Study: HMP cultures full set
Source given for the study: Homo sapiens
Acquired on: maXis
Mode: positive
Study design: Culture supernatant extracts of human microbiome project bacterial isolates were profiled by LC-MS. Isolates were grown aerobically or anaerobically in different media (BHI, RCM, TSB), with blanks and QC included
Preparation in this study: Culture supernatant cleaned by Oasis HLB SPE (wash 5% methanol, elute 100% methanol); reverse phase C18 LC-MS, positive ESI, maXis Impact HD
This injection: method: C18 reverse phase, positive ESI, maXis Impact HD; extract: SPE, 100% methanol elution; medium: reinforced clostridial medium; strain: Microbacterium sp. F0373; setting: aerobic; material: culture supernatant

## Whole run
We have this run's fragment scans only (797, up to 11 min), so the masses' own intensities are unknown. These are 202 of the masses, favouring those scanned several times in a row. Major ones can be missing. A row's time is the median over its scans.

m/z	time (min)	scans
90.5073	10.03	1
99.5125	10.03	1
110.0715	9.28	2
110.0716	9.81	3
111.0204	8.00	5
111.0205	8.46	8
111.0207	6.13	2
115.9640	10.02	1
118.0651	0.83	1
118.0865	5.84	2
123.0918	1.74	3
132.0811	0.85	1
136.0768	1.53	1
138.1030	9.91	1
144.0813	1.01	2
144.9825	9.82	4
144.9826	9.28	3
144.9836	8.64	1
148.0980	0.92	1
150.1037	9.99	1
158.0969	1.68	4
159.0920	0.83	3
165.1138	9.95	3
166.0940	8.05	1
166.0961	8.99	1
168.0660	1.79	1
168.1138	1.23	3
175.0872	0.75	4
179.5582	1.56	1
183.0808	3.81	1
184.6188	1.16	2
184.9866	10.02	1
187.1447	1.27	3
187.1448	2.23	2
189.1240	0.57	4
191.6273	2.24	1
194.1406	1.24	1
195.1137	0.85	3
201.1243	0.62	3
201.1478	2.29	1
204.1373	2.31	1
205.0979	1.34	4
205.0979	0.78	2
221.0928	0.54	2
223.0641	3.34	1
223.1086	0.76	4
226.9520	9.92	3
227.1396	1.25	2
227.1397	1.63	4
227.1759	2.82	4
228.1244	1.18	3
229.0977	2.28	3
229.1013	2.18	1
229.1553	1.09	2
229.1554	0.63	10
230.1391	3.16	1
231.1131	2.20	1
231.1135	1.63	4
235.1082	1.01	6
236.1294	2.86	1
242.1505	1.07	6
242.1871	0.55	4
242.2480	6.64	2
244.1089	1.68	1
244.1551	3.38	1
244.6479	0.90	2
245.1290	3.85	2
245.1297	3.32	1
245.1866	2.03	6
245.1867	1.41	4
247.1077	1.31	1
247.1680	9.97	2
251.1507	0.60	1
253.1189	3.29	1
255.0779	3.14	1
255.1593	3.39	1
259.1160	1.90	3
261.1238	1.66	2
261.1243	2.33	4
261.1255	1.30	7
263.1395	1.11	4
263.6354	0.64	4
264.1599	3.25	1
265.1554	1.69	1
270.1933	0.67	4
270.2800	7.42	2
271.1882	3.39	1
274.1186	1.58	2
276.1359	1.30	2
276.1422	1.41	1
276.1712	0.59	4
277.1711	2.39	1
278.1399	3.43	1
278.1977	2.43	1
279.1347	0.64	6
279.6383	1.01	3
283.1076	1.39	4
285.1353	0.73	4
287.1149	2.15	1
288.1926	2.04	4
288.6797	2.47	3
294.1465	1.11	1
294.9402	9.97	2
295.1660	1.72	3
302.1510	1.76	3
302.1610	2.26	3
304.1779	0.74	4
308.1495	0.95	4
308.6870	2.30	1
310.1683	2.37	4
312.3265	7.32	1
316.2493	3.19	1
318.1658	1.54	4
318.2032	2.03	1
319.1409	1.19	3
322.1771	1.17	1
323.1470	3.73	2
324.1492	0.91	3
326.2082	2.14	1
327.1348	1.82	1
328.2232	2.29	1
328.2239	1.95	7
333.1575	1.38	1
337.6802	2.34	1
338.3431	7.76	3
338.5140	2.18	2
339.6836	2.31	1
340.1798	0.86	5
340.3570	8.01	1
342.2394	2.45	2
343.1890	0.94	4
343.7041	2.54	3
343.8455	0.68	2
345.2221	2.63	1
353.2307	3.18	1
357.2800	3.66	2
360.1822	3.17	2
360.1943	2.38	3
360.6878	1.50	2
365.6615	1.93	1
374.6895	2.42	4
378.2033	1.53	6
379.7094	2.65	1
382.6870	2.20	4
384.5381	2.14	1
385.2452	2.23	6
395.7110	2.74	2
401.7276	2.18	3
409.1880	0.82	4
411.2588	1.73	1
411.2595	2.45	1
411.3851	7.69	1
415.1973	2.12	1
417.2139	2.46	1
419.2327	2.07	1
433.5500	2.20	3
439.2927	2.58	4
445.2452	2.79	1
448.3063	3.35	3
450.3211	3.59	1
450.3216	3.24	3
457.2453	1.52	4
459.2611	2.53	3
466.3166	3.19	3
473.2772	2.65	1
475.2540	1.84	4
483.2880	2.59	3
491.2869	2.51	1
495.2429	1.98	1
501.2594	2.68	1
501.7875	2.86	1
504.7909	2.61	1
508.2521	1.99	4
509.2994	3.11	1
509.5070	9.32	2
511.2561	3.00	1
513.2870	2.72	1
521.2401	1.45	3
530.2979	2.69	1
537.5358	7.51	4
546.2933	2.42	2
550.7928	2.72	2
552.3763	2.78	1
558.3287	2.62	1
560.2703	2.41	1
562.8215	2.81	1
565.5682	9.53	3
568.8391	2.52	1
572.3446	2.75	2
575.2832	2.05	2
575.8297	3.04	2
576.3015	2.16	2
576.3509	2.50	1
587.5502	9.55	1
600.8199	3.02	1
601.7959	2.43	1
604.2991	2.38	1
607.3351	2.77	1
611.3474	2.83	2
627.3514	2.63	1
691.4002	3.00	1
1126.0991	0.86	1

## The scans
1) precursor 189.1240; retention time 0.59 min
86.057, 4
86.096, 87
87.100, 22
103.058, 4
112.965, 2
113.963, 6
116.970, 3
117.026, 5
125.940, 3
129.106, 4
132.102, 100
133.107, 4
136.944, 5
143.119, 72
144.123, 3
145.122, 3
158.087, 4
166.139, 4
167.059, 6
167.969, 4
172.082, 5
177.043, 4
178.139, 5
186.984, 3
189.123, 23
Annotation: Neutral formula C8H16N2O3 ([M+H]+); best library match Gly-Leu, SMILES CC(C)CC(NC(=O)CN)C(=O)O. Regioisomers cannot be ruled out by MS2. (Carboxylic acids and derivatives).
Assigned peaks:
189.123 C8H17N2O3+ (precursor)
143.119 C7H15N2O+
132.102 C6H14NO2+
86.096 C5H12N+

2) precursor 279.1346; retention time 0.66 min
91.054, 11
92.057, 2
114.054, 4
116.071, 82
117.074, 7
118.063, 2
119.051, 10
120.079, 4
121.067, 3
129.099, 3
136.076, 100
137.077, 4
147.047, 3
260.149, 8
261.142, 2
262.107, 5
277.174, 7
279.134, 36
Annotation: Level 2: tyrosyl-proline | C14H18N2O4 | [M+H]+ | NC(Cc1ccc(O)cc1)C(=O)N1CCCC1C(=O)O. Compound class: Organic acids and derivatives / Carboxylic acids and derivatives.
Assigned peaks:
262.107 C14H16NO4+
136.076 C8H10NO+ tyrosine immonium
116.071 C5H10NO2+
91.054 C7H7+ benzyl/tropylium

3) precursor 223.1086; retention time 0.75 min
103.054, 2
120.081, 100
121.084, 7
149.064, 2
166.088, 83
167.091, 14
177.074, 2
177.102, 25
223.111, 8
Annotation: Glycyl-L-phenylalanine, C11H14N2O3, [M+H]+, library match (level 2). SMILES NCC(=O)NC(Cc1ccccc1)C(=O)O. Class: Organic acids and derivatives / Carboxylic acids and derivatives.
Assigned peaks:
177.102 C10H13N2O+
166.088 C9H12NO2+
103.054 C8H7+

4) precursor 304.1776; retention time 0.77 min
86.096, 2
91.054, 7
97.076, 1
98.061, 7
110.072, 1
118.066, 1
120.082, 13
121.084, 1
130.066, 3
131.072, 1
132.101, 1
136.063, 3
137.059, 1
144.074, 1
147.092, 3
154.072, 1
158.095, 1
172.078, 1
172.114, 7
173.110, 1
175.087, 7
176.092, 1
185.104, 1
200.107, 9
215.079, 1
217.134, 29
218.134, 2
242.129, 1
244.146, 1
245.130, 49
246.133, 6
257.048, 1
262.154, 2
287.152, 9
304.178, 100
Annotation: [M+H]+ of C15H21N5O2; probably N=C(N)NCCCC1NC(=O)C(Cc2ccccc2)NC1=O or a near isomer. Likely class: Carboxylic acids and derivatives.
Assigned peaks:
304.178 C15H22N5O2+ (precursor)
287.152 C15H19N4O2+
245.130 C14H17N2O2+
217.134 C13H17N2O+
200.107 C13H14NO+
175.087 C10H11N2O+
147.092 C9H11N2+
136.063 C5H6N5+
130.066 C9H8N+
98.061 C5H8NO+
91.054 C7H7+
86.096 C5H12N+

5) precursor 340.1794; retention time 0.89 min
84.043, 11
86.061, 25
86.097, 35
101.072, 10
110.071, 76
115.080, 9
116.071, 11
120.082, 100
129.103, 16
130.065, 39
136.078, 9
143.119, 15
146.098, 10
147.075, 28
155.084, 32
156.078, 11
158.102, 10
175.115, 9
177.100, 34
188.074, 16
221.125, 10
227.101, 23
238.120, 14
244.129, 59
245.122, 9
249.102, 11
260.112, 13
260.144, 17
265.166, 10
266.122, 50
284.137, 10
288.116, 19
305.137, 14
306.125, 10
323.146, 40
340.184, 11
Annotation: [M+H]+ of C18H21N5O2; best candidate, uncertain: Alogliptin, Cn1c(=O)cc(N2CCCC(N)C2)n(Cc2ccccc2C#N)c1=O. A better scan would help confirm this.
Ranked candidates for C18H21N5O2 [M+H]+:
Alogliptin, Cn1c(=O)cc(N2CCCC(N)C2)n(Cc2ccccc2C#N)c1=O, p=50%
something else, p=50%
Assigned peaks:
249.102 C16H13N2O+
177.100 C8H11N5+•
156.078 C6H10N3O2+
146.098 C10H12N+
143.119 C7H15N2O+
130.065 C9H8N+
129.103 C6H13N2O+
116.071 C5H10NO2+
110.071 C5H8N3+
101.072 C4H9N2O+
86.097 C5H12N+
86.061 C4H8NO+

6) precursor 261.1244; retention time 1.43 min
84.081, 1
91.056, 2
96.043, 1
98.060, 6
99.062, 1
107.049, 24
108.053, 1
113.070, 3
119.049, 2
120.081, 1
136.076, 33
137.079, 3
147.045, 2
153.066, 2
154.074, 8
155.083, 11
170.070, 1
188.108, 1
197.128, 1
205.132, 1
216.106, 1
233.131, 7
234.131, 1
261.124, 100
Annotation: Tentative: cyclo(tyrosyl-prolyl) (C14H16N2O3, [M+H]+), C1CC2C(O)=NC(Cc3ccc(O)cc3)C(=O)N2C1, or a close isomer. Compound class: Organic acids and derivatives / Carboxylic acids and derivatives.
Assigned peaks:
261.124 C14H17N2O3+ (precursor)
233.131 C13H17N2O2+
188.108 C12H14NO+
155.083 C7H11N2O2+
154.074 C7H10N2O2+•
153.066 C7H9N2O2+
147.045 C9H7O2+
136.076 C8H10NO+
119.049 C8H7O+
113.070 C5H9N2O+
107.049 C7H7O+
98.060 C5H8NO+

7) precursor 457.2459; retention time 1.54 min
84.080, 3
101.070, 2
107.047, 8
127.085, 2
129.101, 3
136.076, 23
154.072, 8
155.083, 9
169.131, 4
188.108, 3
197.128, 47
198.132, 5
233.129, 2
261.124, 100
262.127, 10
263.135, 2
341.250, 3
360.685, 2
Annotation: Tentatively Mabetailiamide, CC(C)C1NC(=O)C2CCCN2C(=O)C(Cc2ccc(O)cc2)NC(=O)C2CCCN2C1=O or a related isomer (C24H32N4O5, [M+H]+). Likely class: Carboxylic acids and derivatives.
Assigned peaks:
261.124 C14H17N2O3+
197.128 C10H17N2O2+
154.072 C4H12NO5+
136.076 C8H10NO+

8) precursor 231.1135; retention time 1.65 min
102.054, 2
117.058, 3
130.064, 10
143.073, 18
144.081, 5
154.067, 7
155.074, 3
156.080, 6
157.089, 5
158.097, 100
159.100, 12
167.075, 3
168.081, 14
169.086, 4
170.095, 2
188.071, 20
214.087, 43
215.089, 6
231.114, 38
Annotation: Level 2: Tetrahydroharman-3-carboxylic acid | C13H14N2O2 | [M+H]+ | CC1NC(C(=O)O)Cc2c1[nH]c1ccccc21. (Harmala alkaloids).
Assigned peaks:
231.114 C13H15N2O2+ (precursor)
214.087 C13H12NO2+
188.071 C11H10NO2+
168.081 C12H10N+
158.097 C11H12N+
156.080 C11H10N+
154.067 C11H8N+
144.081 C10H10N+
143.073 C10H9N+•
130.064 C9H8N+ indolylmethyl (quinolinium)
102.054 C4H8NO2+

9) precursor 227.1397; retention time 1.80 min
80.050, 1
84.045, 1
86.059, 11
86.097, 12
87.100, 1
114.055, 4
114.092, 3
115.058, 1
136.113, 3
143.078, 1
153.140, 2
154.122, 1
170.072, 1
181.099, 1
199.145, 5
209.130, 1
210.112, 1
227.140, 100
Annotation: [M+H]+, C11H18N2O3, C(C(C)C)C1NC(=O)C2CC(O)CN2C1=O, cyclo(L-Leu-L-4-Hyp) [level 2] Isomers are not excluded. Compound class: Carboxylic acids and derivatives.
Assigned peaks:
227.140 C11H19N2O3+ (precursor)
199.145 C10H19N2O2+
153.140 C9H17N2+
136.113 C9H14N+
114.092 C6H12NO+
114.055 C5H8NO2+
86.097 C5H12N+
86.059 C4H8NO+

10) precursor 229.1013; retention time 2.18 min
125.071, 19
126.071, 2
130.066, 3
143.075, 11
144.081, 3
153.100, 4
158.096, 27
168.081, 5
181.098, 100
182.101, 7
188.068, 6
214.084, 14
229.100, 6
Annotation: Tentatively cyclo(methionylpropyl), CSCCC1NC(=O)C2CCCN2C1=O or a related isomer (C10H16N2O2S, [M+H]+). Likely class: Carboxylic acids and derivatives.
Assigned peaks:
229.100 C10H17N2O2S+ (precursor)
181.098 C9H13N2O2+
125.071 C6H9N2O+

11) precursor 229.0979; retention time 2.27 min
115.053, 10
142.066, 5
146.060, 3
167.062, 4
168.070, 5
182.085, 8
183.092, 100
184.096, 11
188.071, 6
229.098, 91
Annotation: Likely CC1=NC(C(=O)O)Cc2c1[nH]c1ccccc21 (C13H12N2O2, [M+H]+).
Ranked candidates for C13H12N2O2 [M+H]+:
CC1=NC(C(=O)O)Cc2c1[nH]c1ccccc21, p=72%
something else, p=28%
Assigned peaks:
229.098 C13H13N2O2+ (precursor)
188.071 C11H10NO2+
183.092 C12H11N2+
142.066 C10H8N+
115.053 C9H7+

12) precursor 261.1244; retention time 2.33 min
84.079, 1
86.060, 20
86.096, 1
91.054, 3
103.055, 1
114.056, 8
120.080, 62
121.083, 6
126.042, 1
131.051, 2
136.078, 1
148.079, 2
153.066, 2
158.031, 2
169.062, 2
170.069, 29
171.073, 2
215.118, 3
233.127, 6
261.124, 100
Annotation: Level 3: C14H16N2O3 | [M+H]+ | cyclo(Phe-4-Hyp) or isomer | O=C1NC(Cc2ccccc2)C(=O)N2CC(O)CC12. Class: Carboxylic acids and derivatives.
Assigned peaks:
261.124 C14H17N2O3+ (precursor)
215.118 C13H15N2O+
170.069 C7H10N2O3+•
114.056 C5H8NO2+
103.055 C8H7+

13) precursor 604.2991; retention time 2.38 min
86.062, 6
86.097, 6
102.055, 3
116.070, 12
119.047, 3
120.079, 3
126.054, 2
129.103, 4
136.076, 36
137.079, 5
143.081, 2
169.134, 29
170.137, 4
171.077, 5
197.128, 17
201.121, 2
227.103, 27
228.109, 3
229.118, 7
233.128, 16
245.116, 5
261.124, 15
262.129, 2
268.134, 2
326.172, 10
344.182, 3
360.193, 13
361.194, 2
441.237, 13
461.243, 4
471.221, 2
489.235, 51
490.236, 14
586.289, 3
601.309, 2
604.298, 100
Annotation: [M+H]+ of C29H41N5O9; probably beta-casochemotide-1, CC(C)C(NC(=O)C1CCCN1C(=O)C(N)Cc1ccc(O)cc1)C(=O)NC(CCC(=O)O)C(=O)N1CCCC1C(=O)O or a near isomer. Likely class: Polypeptides.
Assigned peaks:
604.298 C29H42N5O9+ (precursor)
586.289 C29H40N5O8+
489.235 C24H33N4O7+
360.193 C19H26N3O4+
344.182 C15H26N3O6+
326.172 C15H24N3O5+
268.134 C17H18NO2+
261.124 C14H17N2O3+
233.128 C13H17N2O2+
229.118 C10H17N2O4+
227.103 C10H15N2O4+
197.128 C10H17N2O2+
171.077 C7H11N2O3+
169.134 C9H17N2O+
136.076 C8H10NO+
129.103 C6H13N2O+
116.070 C5H10NO2+
102.055 C4H8NO2+
86.097 C5H12N+

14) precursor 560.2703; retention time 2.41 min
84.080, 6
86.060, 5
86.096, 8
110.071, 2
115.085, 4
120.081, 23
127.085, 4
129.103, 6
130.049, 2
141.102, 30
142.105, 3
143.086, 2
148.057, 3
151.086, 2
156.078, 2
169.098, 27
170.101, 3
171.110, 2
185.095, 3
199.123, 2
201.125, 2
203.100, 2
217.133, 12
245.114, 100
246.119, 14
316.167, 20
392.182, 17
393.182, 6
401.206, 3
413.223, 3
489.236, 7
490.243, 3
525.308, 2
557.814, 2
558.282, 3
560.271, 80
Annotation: [M+H]+ of C27H37N5O8; probably CC(N)C(=O)N1CCCC1C(=O)NC(Cc1ccccc1)C(=O)N1CCCC1C(=O)NC(CCC(=O)O)C(=O)O or a near isomer. Likely class: Polypeptides.
Assigned peaks:
560.271 C27H38N5O8+ (precursor)
489.236 C24H33N4O7+
393.182 C23H25N2O4+
392.182 C19H26N3O6+
316.167 C17H22N3O3+
245.114 C10H17N2O5+
169.098 C8H13N2O2+
141.102 C7H13N2O+
129.103 C6H13N2O+
86.096 C5H12N+
86.060 C4H8NO+
84.080 C5H10N+

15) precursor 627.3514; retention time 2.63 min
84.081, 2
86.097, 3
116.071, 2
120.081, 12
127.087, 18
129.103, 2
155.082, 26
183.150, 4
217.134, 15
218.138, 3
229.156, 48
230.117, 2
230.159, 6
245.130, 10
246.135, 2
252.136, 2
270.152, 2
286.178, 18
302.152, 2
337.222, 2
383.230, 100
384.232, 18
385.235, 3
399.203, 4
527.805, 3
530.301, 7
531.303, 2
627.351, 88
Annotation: [M+H]+ of C32H46N6O7; probably Isoleucine, L-prolyl-phenylalanyl-prolylglycyl-prolyl-, CCC(C)C(NC(=O)C1CCCN1C(=O)CNC(=O)C1CCCN1C(=O)C(Cc1ccccc1)NC(=O)C1CCCN1)C(=O)O or a near isomer. Likely class: Polypeptides.
Assigned peaks:
627.351 C32H47N6O7+ (precursor)
399.203 C21H27N4O4+
383.230 C18H31N4O5+
286.178 C13H24N3O4+
245.130 C14H17N2O2+
229.156 C11H21N2O3+
217.134 C13H17N2O+
155.082 C7H11N2O2+
127.087 C6H11N2O+

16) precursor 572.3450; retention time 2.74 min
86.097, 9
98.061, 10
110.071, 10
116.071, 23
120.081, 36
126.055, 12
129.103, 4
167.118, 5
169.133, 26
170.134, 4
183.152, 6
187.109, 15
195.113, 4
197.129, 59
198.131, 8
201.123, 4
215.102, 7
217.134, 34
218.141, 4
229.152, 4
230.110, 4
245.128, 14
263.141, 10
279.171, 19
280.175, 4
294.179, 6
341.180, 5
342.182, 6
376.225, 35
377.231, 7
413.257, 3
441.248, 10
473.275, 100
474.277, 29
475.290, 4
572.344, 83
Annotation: Tentatively CC(C)CC(NC(=O)C(Cc1ccccc1)NC(=O)C1CCCN1C(=O)C1CCCN1C(=O)C(N)C(C)C)C(=O)O or a related isomer (C30H45N5O6, [M+H]+). Likely class: Polypeptides.
Assigned peaks:
572.344 C30H46N5O6+ (precursor)
473.275 C25H37N4O5+
441.248 C24H33N4O4+
376.225 C20H30N3O4+
342.182 C19H24N3O3+
341.180 C15H25N4O5+
294.179 C10H24N5O5+
279.171 C15H23N2O3+
263.141 C14H19N2O3+
245.128 C14H17N2O2+
217.134 C13H17N2O+
201.123 C9H17N2O3+
197.129 C10H17N2O2+
195.113 C10H15N2O2+
187.109 C8H15N2O3+
169.133 C9H17N2O+
167.118 C9H15N2O+
126.055 C6H8NO2+
116.071 C5H10NO2+
110.071 C5H8N3+
98.061 C5H8NO+
86.097 C5H12N+

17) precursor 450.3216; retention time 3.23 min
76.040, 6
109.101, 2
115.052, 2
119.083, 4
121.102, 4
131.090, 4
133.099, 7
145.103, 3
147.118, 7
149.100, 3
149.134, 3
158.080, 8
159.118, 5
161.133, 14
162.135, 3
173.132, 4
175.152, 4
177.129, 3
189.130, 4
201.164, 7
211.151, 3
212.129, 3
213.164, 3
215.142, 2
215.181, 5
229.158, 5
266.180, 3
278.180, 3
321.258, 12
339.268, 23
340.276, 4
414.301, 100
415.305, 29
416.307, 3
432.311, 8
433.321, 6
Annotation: [M+H]+ of C26H43NO5. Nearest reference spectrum Glycoursodeoxycholic acid, C(=O)(O)CNC(=O)CCC(C)C1CCC2C3C(O)CC4CC(O)CCC4(C)C3CCC12C; the fit is partial, so an isomer is as likely. The isomer glycodeoxycholic acid (CC(CCC(=O)NCC(=O)O)C1CCC2C3CCC4CC(O)CCC4(C)C3CC(O)C12C) fits about as well. (Steroids and steroid derivatives).
Assigned peaks:
432.311 C26H42NO4+
414.301 C26H40NO3+
339.268 C24H35O+
321.258 C24H33+
229.158 C16H21O+
215.181 C16H23+
213.164 C16H21+
212.129 C11H18NO3+
201.164 C15H21+
177.129 C12H17O+
173.132 C13H17+
161.133 C12H17+
147.118 C11H15+
121.102 C9H13+

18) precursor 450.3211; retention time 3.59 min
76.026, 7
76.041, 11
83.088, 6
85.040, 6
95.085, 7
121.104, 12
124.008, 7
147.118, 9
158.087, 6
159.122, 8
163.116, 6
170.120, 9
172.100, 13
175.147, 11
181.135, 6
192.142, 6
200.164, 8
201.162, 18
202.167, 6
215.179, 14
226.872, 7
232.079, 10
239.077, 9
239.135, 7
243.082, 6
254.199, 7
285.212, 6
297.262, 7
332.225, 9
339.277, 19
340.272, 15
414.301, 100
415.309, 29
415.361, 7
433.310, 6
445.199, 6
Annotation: [M+H]+ of C26H43NO5; best candidate, uncertain: glycodeoxycholic acid, CC(CCC(=O)NCC(=O)O)C1CCC2C3CCC4CC(O)CCC4(C)C3CC(O)C12C. Likely class: Steroids and steroid derivatives.
Ranked candidates for C26H43NO5 [M+H]+:
glycodeoxycholic acid, CC(CCC(=O)NCC(=O)O)C1CCC2C3CCC4CC(O)CCC4(C)C3CC(O)C12C, p=57%
Glycohyodeoxycholic acid, CC(CCC(=O)NCC(=O)O)C1CCC2C3CC(O)C4CC(O)CCC4(C)C3CCC12C, p=3%
something else, p=40%
Assigned peaks:
415.309 C26H41NO3+•
414.301 C26H40NO3+
215.179 C16H23+
200.164 C11H22NO2+
147.118 C11H15+
95.085 C7H11+
76.041 C2H6NO2+

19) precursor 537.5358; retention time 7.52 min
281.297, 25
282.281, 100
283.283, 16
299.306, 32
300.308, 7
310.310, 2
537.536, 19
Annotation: Tentatively N-[2-(hexadecanoylamino)ethyl]hexadecanamide, CCCCCCCCCCCCCCCC(=O)NCCNC(=O)CCCCCCCCCCCCCCC or a related isomer (C34H68N2O2, [M+H]+). Likely class: Fatty Acyls.
Assigned peaks:
537.536 C34H69N2O2+ (precursor)
299.306 C18H39N2O+
282.281 C18H36NO+
281.297 C18H37N2+

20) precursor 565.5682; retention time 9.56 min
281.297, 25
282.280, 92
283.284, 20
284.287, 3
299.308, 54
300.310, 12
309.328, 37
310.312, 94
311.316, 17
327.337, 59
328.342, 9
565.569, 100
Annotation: [M+H]+ of C36H72N2O2; probably N-[2-(hexadecanoylamino)ethyl]octadecanamide, CCCCCCCCCCCCCCCCCC(=O)NCCNC(=O)CCCCCCCCCCCCCCC or a near isomer. Likely class: Fatty Acyls.
Assigned peaks:
565.569 C36H73N2O2+ (precursor)
327.337 C20H43N2O+
310.312 C20H40NO+
309.328 C20H41N2+
299.308 C18H39N2O+
282.280 C18H36NO+
281.297 C18H37N2+

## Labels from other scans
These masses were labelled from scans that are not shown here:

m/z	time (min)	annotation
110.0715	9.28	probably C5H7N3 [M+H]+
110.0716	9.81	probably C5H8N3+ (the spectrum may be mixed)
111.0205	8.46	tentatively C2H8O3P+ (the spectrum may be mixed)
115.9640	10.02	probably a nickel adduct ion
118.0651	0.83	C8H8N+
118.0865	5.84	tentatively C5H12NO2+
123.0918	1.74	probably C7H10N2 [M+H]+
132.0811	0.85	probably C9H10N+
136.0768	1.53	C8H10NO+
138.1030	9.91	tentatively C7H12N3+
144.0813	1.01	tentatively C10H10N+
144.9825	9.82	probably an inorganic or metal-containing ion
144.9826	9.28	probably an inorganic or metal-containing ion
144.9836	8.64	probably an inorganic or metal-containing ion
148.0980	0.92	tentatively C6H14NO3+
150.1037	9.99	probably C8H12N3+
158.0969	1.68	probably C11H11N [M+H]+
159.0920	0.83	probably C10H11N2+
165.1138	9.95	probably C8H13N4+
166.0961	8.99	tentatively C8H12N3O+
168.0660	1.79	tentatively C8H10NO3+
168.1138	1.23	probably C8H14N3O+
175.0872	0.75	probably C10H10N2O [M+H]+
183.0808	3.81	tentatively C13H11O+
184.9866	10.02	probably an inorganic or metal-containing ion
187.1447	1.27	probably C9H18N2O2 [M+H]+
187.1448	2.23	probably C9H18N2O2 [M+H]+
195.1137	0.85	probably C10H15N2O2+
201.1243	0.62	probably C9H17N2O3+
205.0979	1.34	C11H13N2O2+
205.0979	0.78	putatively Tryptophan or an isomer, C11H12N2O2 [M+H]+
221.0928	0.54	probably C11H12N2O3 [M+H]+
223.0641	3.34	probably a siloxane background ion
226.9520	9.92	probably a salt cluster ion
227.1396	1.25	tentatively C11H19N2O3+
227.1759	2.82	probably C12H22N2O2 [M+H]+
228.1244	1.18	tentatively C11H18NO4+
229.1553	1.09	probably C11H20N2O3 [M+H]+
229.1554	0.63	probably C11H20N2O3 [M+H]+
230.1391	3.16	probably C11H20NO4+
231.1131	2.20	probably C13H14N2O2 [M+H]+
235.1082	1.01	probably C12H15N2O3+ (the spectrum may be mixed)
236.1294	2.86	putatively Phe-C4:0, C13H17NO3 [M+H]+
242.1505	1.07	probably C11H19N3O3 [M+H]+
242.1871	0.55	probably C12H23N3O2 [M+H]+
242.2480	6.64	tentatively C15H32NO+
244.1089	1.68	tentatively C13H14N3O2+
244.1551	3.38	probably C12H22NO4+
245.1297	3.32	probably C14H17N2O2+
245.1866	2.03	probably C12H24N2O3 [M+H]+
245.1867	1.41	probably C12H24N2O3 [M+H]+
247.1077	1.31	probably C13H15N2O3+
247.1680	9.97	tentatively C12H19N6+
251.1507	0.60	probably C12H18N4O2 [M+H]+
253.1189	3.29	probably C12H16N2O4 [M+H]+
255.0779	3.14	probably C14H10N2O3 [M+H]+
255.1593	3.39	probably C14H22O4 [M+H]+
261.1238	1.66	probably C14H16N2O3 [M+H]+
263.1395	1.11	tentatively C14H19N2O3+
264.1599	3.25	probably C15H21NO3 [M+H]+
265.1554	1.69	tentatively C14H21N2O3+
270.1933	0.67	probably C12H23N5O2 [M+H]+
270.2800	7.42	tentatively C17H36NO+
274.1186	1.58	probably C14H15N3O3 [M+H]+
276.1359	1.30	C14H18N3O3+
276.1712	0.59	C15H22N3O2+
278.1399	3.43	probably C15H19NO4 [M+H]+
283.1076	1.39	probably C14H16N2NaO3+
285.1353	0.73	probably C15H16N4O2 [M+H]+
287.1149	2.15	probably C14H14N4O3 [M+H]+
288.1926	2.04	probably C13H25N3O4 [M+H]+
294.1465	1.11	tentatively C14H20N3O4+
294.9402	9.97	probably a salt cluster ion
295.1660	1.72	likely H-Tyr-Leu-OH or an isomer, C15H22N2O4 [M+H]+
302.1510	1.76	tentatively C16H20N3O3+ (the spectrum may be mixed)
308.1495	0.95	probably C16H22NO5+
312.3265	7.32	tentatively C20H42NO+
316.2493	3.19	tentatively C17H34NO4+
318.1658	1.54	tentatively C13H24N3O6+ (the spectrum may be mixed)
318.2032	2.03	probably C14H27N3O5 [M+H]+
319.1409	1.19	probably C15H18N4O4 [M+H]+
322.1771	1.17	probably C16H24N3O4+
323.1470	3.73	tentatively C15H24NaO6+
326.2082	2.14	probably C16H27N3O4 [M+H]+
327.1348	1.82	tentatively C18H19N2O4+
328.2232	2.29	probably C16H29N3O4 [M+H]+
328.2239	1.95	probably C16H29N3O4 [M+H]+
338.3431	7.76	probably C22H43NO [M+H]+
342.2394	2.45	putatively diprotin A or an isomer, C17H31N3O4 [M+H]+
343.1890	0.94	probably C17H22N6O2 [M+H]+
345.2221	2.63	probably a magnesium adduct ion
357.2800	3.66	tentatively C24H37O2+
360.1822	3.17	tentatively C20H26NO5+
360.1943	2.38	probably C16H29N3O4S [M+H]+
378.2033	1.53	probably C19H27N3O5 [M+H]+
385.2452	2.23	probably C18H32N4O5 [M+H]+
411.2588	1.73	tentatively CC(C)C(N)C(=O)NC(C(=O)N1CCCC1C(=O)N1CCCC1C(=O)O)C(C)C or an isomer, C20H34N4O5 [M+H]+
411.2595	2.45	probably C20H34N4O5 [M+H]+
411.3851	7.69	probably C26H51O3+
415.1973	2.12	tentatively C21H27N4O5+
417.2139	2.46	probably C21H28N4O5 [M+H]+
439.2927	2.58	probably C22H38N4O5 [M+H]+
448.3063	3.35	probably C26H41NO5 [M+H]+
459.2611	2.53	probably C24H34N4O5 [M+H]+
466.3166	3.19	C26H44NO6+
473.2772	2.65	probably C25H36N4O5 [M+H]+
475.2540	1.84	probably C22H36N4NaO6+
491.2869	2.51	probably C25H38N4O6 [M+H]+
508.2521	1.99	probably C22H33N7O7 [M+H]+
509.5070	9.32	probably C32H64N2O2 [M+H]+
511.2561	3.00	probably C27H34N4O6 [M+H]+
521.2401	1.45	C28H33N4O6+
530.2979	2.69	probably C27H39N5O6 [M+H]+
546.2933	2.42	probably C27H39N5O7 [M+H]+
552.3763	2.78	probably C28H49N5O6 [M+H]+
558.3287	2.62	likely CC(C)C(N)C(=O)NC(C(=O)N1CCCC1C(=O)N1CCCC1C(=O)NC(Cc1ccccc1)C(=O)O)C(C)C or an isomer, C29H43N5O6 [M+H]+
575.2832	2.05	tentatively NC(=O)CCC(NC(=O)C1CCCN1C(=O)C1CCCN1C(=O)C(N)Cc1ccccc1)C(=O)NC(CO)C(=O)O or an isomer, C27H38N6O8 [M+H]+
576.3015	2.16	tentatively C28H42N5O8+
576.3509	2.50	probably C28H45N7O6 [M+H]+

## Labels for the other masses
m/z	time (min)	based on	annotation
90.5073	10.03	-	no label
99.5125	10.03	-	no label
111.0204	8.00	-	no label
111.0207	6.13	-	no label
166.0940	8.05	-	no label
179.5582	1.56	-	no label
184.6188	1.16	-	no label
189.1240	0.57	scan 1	putatively Gly-Leu or an isomer, C8H16N2O3 [M+H]+
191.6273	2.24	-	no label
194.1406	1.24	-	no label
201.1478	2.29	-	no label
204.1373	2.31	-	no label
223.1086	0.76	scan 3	putatively Glycyl-L-phenylalanine, C11H14N2O3 [M+H]+
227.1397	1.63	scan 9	putatively cyclo(L-Leu-L-4-Hyp) or an isomer, C11H18N2O3 [M+H]+
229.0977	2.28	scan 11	likely CC1=NC(C(=O)O)Cc2c1[nH]c1ccccc21, C13H12N2O2 [M+H]+
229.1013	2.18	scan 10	tentatively cyclo(methionylpropyl) or an isomer, C10H16N2O2S [M+H]+
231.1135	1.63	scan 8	putatively Tetrahydroharman-3-carboxylic acid, C13H14N2O2 [M+H]+
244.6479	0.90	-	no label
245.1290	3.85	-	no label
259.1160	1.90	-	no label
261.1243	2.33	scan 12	tentatively cyclo(Phe-4-Hyp) or an isomer, C14H16N2O3 [M+H]+
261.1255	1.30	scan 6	tentatively cyclo(tyrosyl-prolyl) or an isomer, C14H16N2O3 [M+H]+
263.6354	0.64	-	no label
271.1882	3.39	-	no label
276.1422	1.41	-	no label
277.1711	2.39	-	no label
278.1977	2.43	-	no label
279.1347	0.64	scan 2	putatively tyrosyl-proline, C14H18N2O4 [M+H]+
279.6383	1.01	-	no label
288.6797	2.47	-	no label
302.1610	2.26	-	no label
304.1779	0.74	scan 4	likely N=C(N)NCCCC1NC(=O)C(Cc2ccccc2)NC1=O or an isomer, C15H21N5O2 [M+H]+
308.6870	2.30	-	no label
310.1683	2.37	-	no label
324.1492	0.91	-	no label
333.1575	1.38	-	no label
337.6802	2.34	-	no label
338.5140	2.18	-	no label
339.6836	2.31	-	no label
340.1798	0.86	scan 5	tentatively Alogliptin, C18H21N5O2 [M+H]+
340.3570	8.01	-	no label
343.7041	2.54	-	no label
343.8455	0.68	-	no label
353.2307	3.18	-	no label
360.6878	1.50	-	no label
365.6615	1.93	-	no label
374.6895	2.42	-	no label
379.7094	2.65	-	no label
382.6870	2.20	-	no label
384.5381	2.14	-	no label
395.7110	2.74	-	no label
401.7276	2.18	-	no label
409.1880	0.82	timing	probably [2M+H]+ of the molecule that gives 205.0979 (putatively Tryptophan or an isomer)
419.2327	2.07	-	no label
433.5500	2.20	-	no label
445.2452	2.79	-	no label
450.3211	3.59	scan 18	tentatively glycodeoxycholic acid, C26H43NO5 [M+H]+
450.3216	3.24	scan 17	tentatively Glycoursodeoxycholic acid or an isomer, C26H43NO5 [M+H]+
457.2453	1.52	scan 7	tentatively Mabetailiamide or an isomer, C24H32N4O5 [M+H]+
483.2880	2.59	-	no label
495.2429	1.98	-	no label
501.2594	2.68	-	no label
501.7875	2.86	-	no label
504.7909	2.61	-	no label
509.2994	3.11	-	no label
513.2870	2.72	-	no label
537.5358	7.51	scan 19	tentatively N-[2-(hexadecanoylamino)ethyl]hexadecanamide or an isomer, C34H68N2O2 [M+H]+, usually a lab contaminant
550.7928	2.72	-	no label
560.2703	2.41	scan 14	likely CC(N)C(=O)N1CCCC1C(=O)NC(Cc1ccccc1)C(=O)N1CCCC1C(=O)NC(CCC(=O)O)C(=O)O or an isomer, C27H37N5O8 [M+H]+
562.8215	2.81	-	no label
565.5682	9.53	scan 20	likely N-[2-(hexadecanoylamino)ethyl]octadecanamide or an isomer, C36H72N2O2 [M+H]+, usually a lab contaminant
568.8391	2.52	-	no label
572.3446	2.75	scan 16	tentatively CC(C)CC(NC(=O)C(Cc1ccccc1)NC(=O)C1CCCN1C(=O)C1CCCN1C(=O)C(N)C(C)C)C(=O)O or an isomer, C30H45N5O6 [M+H]+
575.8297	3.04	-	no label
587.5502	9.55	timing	probably [M+Na]+ of the molecule that gives 565.5682 (likely N-[2-(hexadecanoylamino)ethyl]octadecanamide or an isomer), usually a lab contaminant
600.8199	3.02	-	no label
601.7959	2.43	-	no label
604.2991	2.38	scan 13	likely beta-casochemotide-1 or an isomer, C29H41N5O9 [M+H]+
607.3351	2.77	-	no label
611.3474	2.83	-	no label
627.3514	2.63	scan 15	likely Isoleucine, L-prolyl-phenylalanyl-prolylglycyl-prolyl- or an isomer, C32H46N6O7 [M+H]+
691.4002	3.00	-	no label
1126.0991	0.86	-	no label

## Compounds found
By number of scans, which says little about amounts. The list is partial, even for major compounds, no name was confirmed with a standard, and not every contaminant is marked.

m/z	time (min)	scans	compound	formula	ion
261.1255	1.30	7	tentatively cyclo(tyrosyl-prolyl) or an isomer	C14H16N2O3	[M+H]+
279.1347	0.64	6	putatively tyrosyl-proline	C14H18N2O4	[M+H]+
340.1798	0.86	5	tentatively Alogliptin	C18H21N5O2	[M+H]+
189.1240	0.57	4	putatively Gly-Leu or an isomer	C8H16N2O3	[M+H]+
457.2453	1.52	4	tentatively Mabetailiamide or an isomer	C24H32N4O5	[M+H]+
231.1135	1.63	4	putatively Tetrahydroharman-3-carboxylic acid	C13H14N2O2	[M+H]+
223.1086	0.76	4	putatively Glycyl-L-phenylalanine	C11H14N2O3	[M+H]+
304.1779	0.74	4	likely N=C(N)NCCCC1NC(=O)C(Cc2ccccc2)NC1=O or an isomer	C15H21N5O2	[M+H]+
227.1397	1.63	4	putatively cyclo(L-Leu-L-4-Hyp) or an isomer	C11H18N2O3	[M+H]+
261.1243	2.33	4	tentatively cyclo(Phe-4-Hyp) or an isomer	C14H16N2O3	[M+H]+
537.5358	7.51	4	tentatively N-[2-(hexadecanoylamino)ethyl]hexadecanamide or an isomer, usually a lab contaminant	C34H68N2O2	[M+H]+
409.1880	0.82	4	putatively Tryptophan or an isomer	C11H12N2O2	probably [2M+H]+
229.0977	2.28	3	likely CC1=NC(C(=O)O)Cc2c1[nH]c1ccccc21	C13H12N2O2	[M+H]+
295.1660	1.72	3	likely H-Tyr-Leu-OH or an isomer	C15H22N2O4	[M+H]+
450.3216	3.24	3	tentatively Glycoursodeoxycholic acid or an isomer	C26H43NO5	[M+H]+
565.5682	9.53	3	likely N-[2-(hexadecanoylamino)ethyl]octadecanamide or an isomer, usually a lab contaminant	C36H72N2O2	[M+H]+
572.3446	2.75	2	tentatively CC(C)CC(NC(=O)C(Cc1ccccc1)NC(=O)C1CCCN1C(=O)C1CCCN1C(=O)C(N)C(C)C)C(=O)O or an isomer	C30H45N5O6	[M+H]+
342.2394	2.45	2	putatively diprotin A or an isomer	C17H31N3O4	[M+H]+
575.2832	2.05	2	tentatively NC(=O)CCC(NC(=O)C1CCCN1C(=O)C1CCCN1C(=O)C(N)Cc1ccccc1)C(=O)NC(CO)C(=O)O or an isomer	C27H38N6O8	[M+H]+
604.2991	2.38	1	likely beta-casochemotide-1 or an isomer	C29H41N5O9	[M+H]+
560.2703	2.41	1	likely CC(N)C(=O)N1CCCC1C(=O)NC(Cc1ccccc1)C(=O)N1CCCC1C(=O)NC(CCC(=O)O)C(=O)O or an isomer	C27H37N5O8	[M+H]+
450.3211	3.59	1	tentatively glycodeoxycholic acid	C26H43NO5	[M+H]+
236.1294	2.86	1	putatively Phe-C4:0	C13H17NO3	[M+H]+
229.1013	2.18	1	tentatively cyclo(methionylpropyl) or an isomer	C10H16N2O2S	[M+H]+
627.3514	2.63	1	likely Isoleucine, L-prolyl-phenylalanyl-prolylglycyl-prolyl- or an isomer	C32H46N6O7	[M+H]+
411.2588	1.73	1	tentatively CC(C)C(N)C(=O)NC(C(=O)N1CCCC1C(=O)N1CCCC1C(=O)O)C(C)C or an isomer	C20H34N4O5	[M+H]+
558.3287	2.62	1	likely CC(C)C(N)C(=O)NC(C(=O)N1CCCC1C(=O)N1CCCC1C(=O)NC(Cc1ccccc1)C(=O)O)C(C)C or an isomer	C29H43N5O6	[M+H]+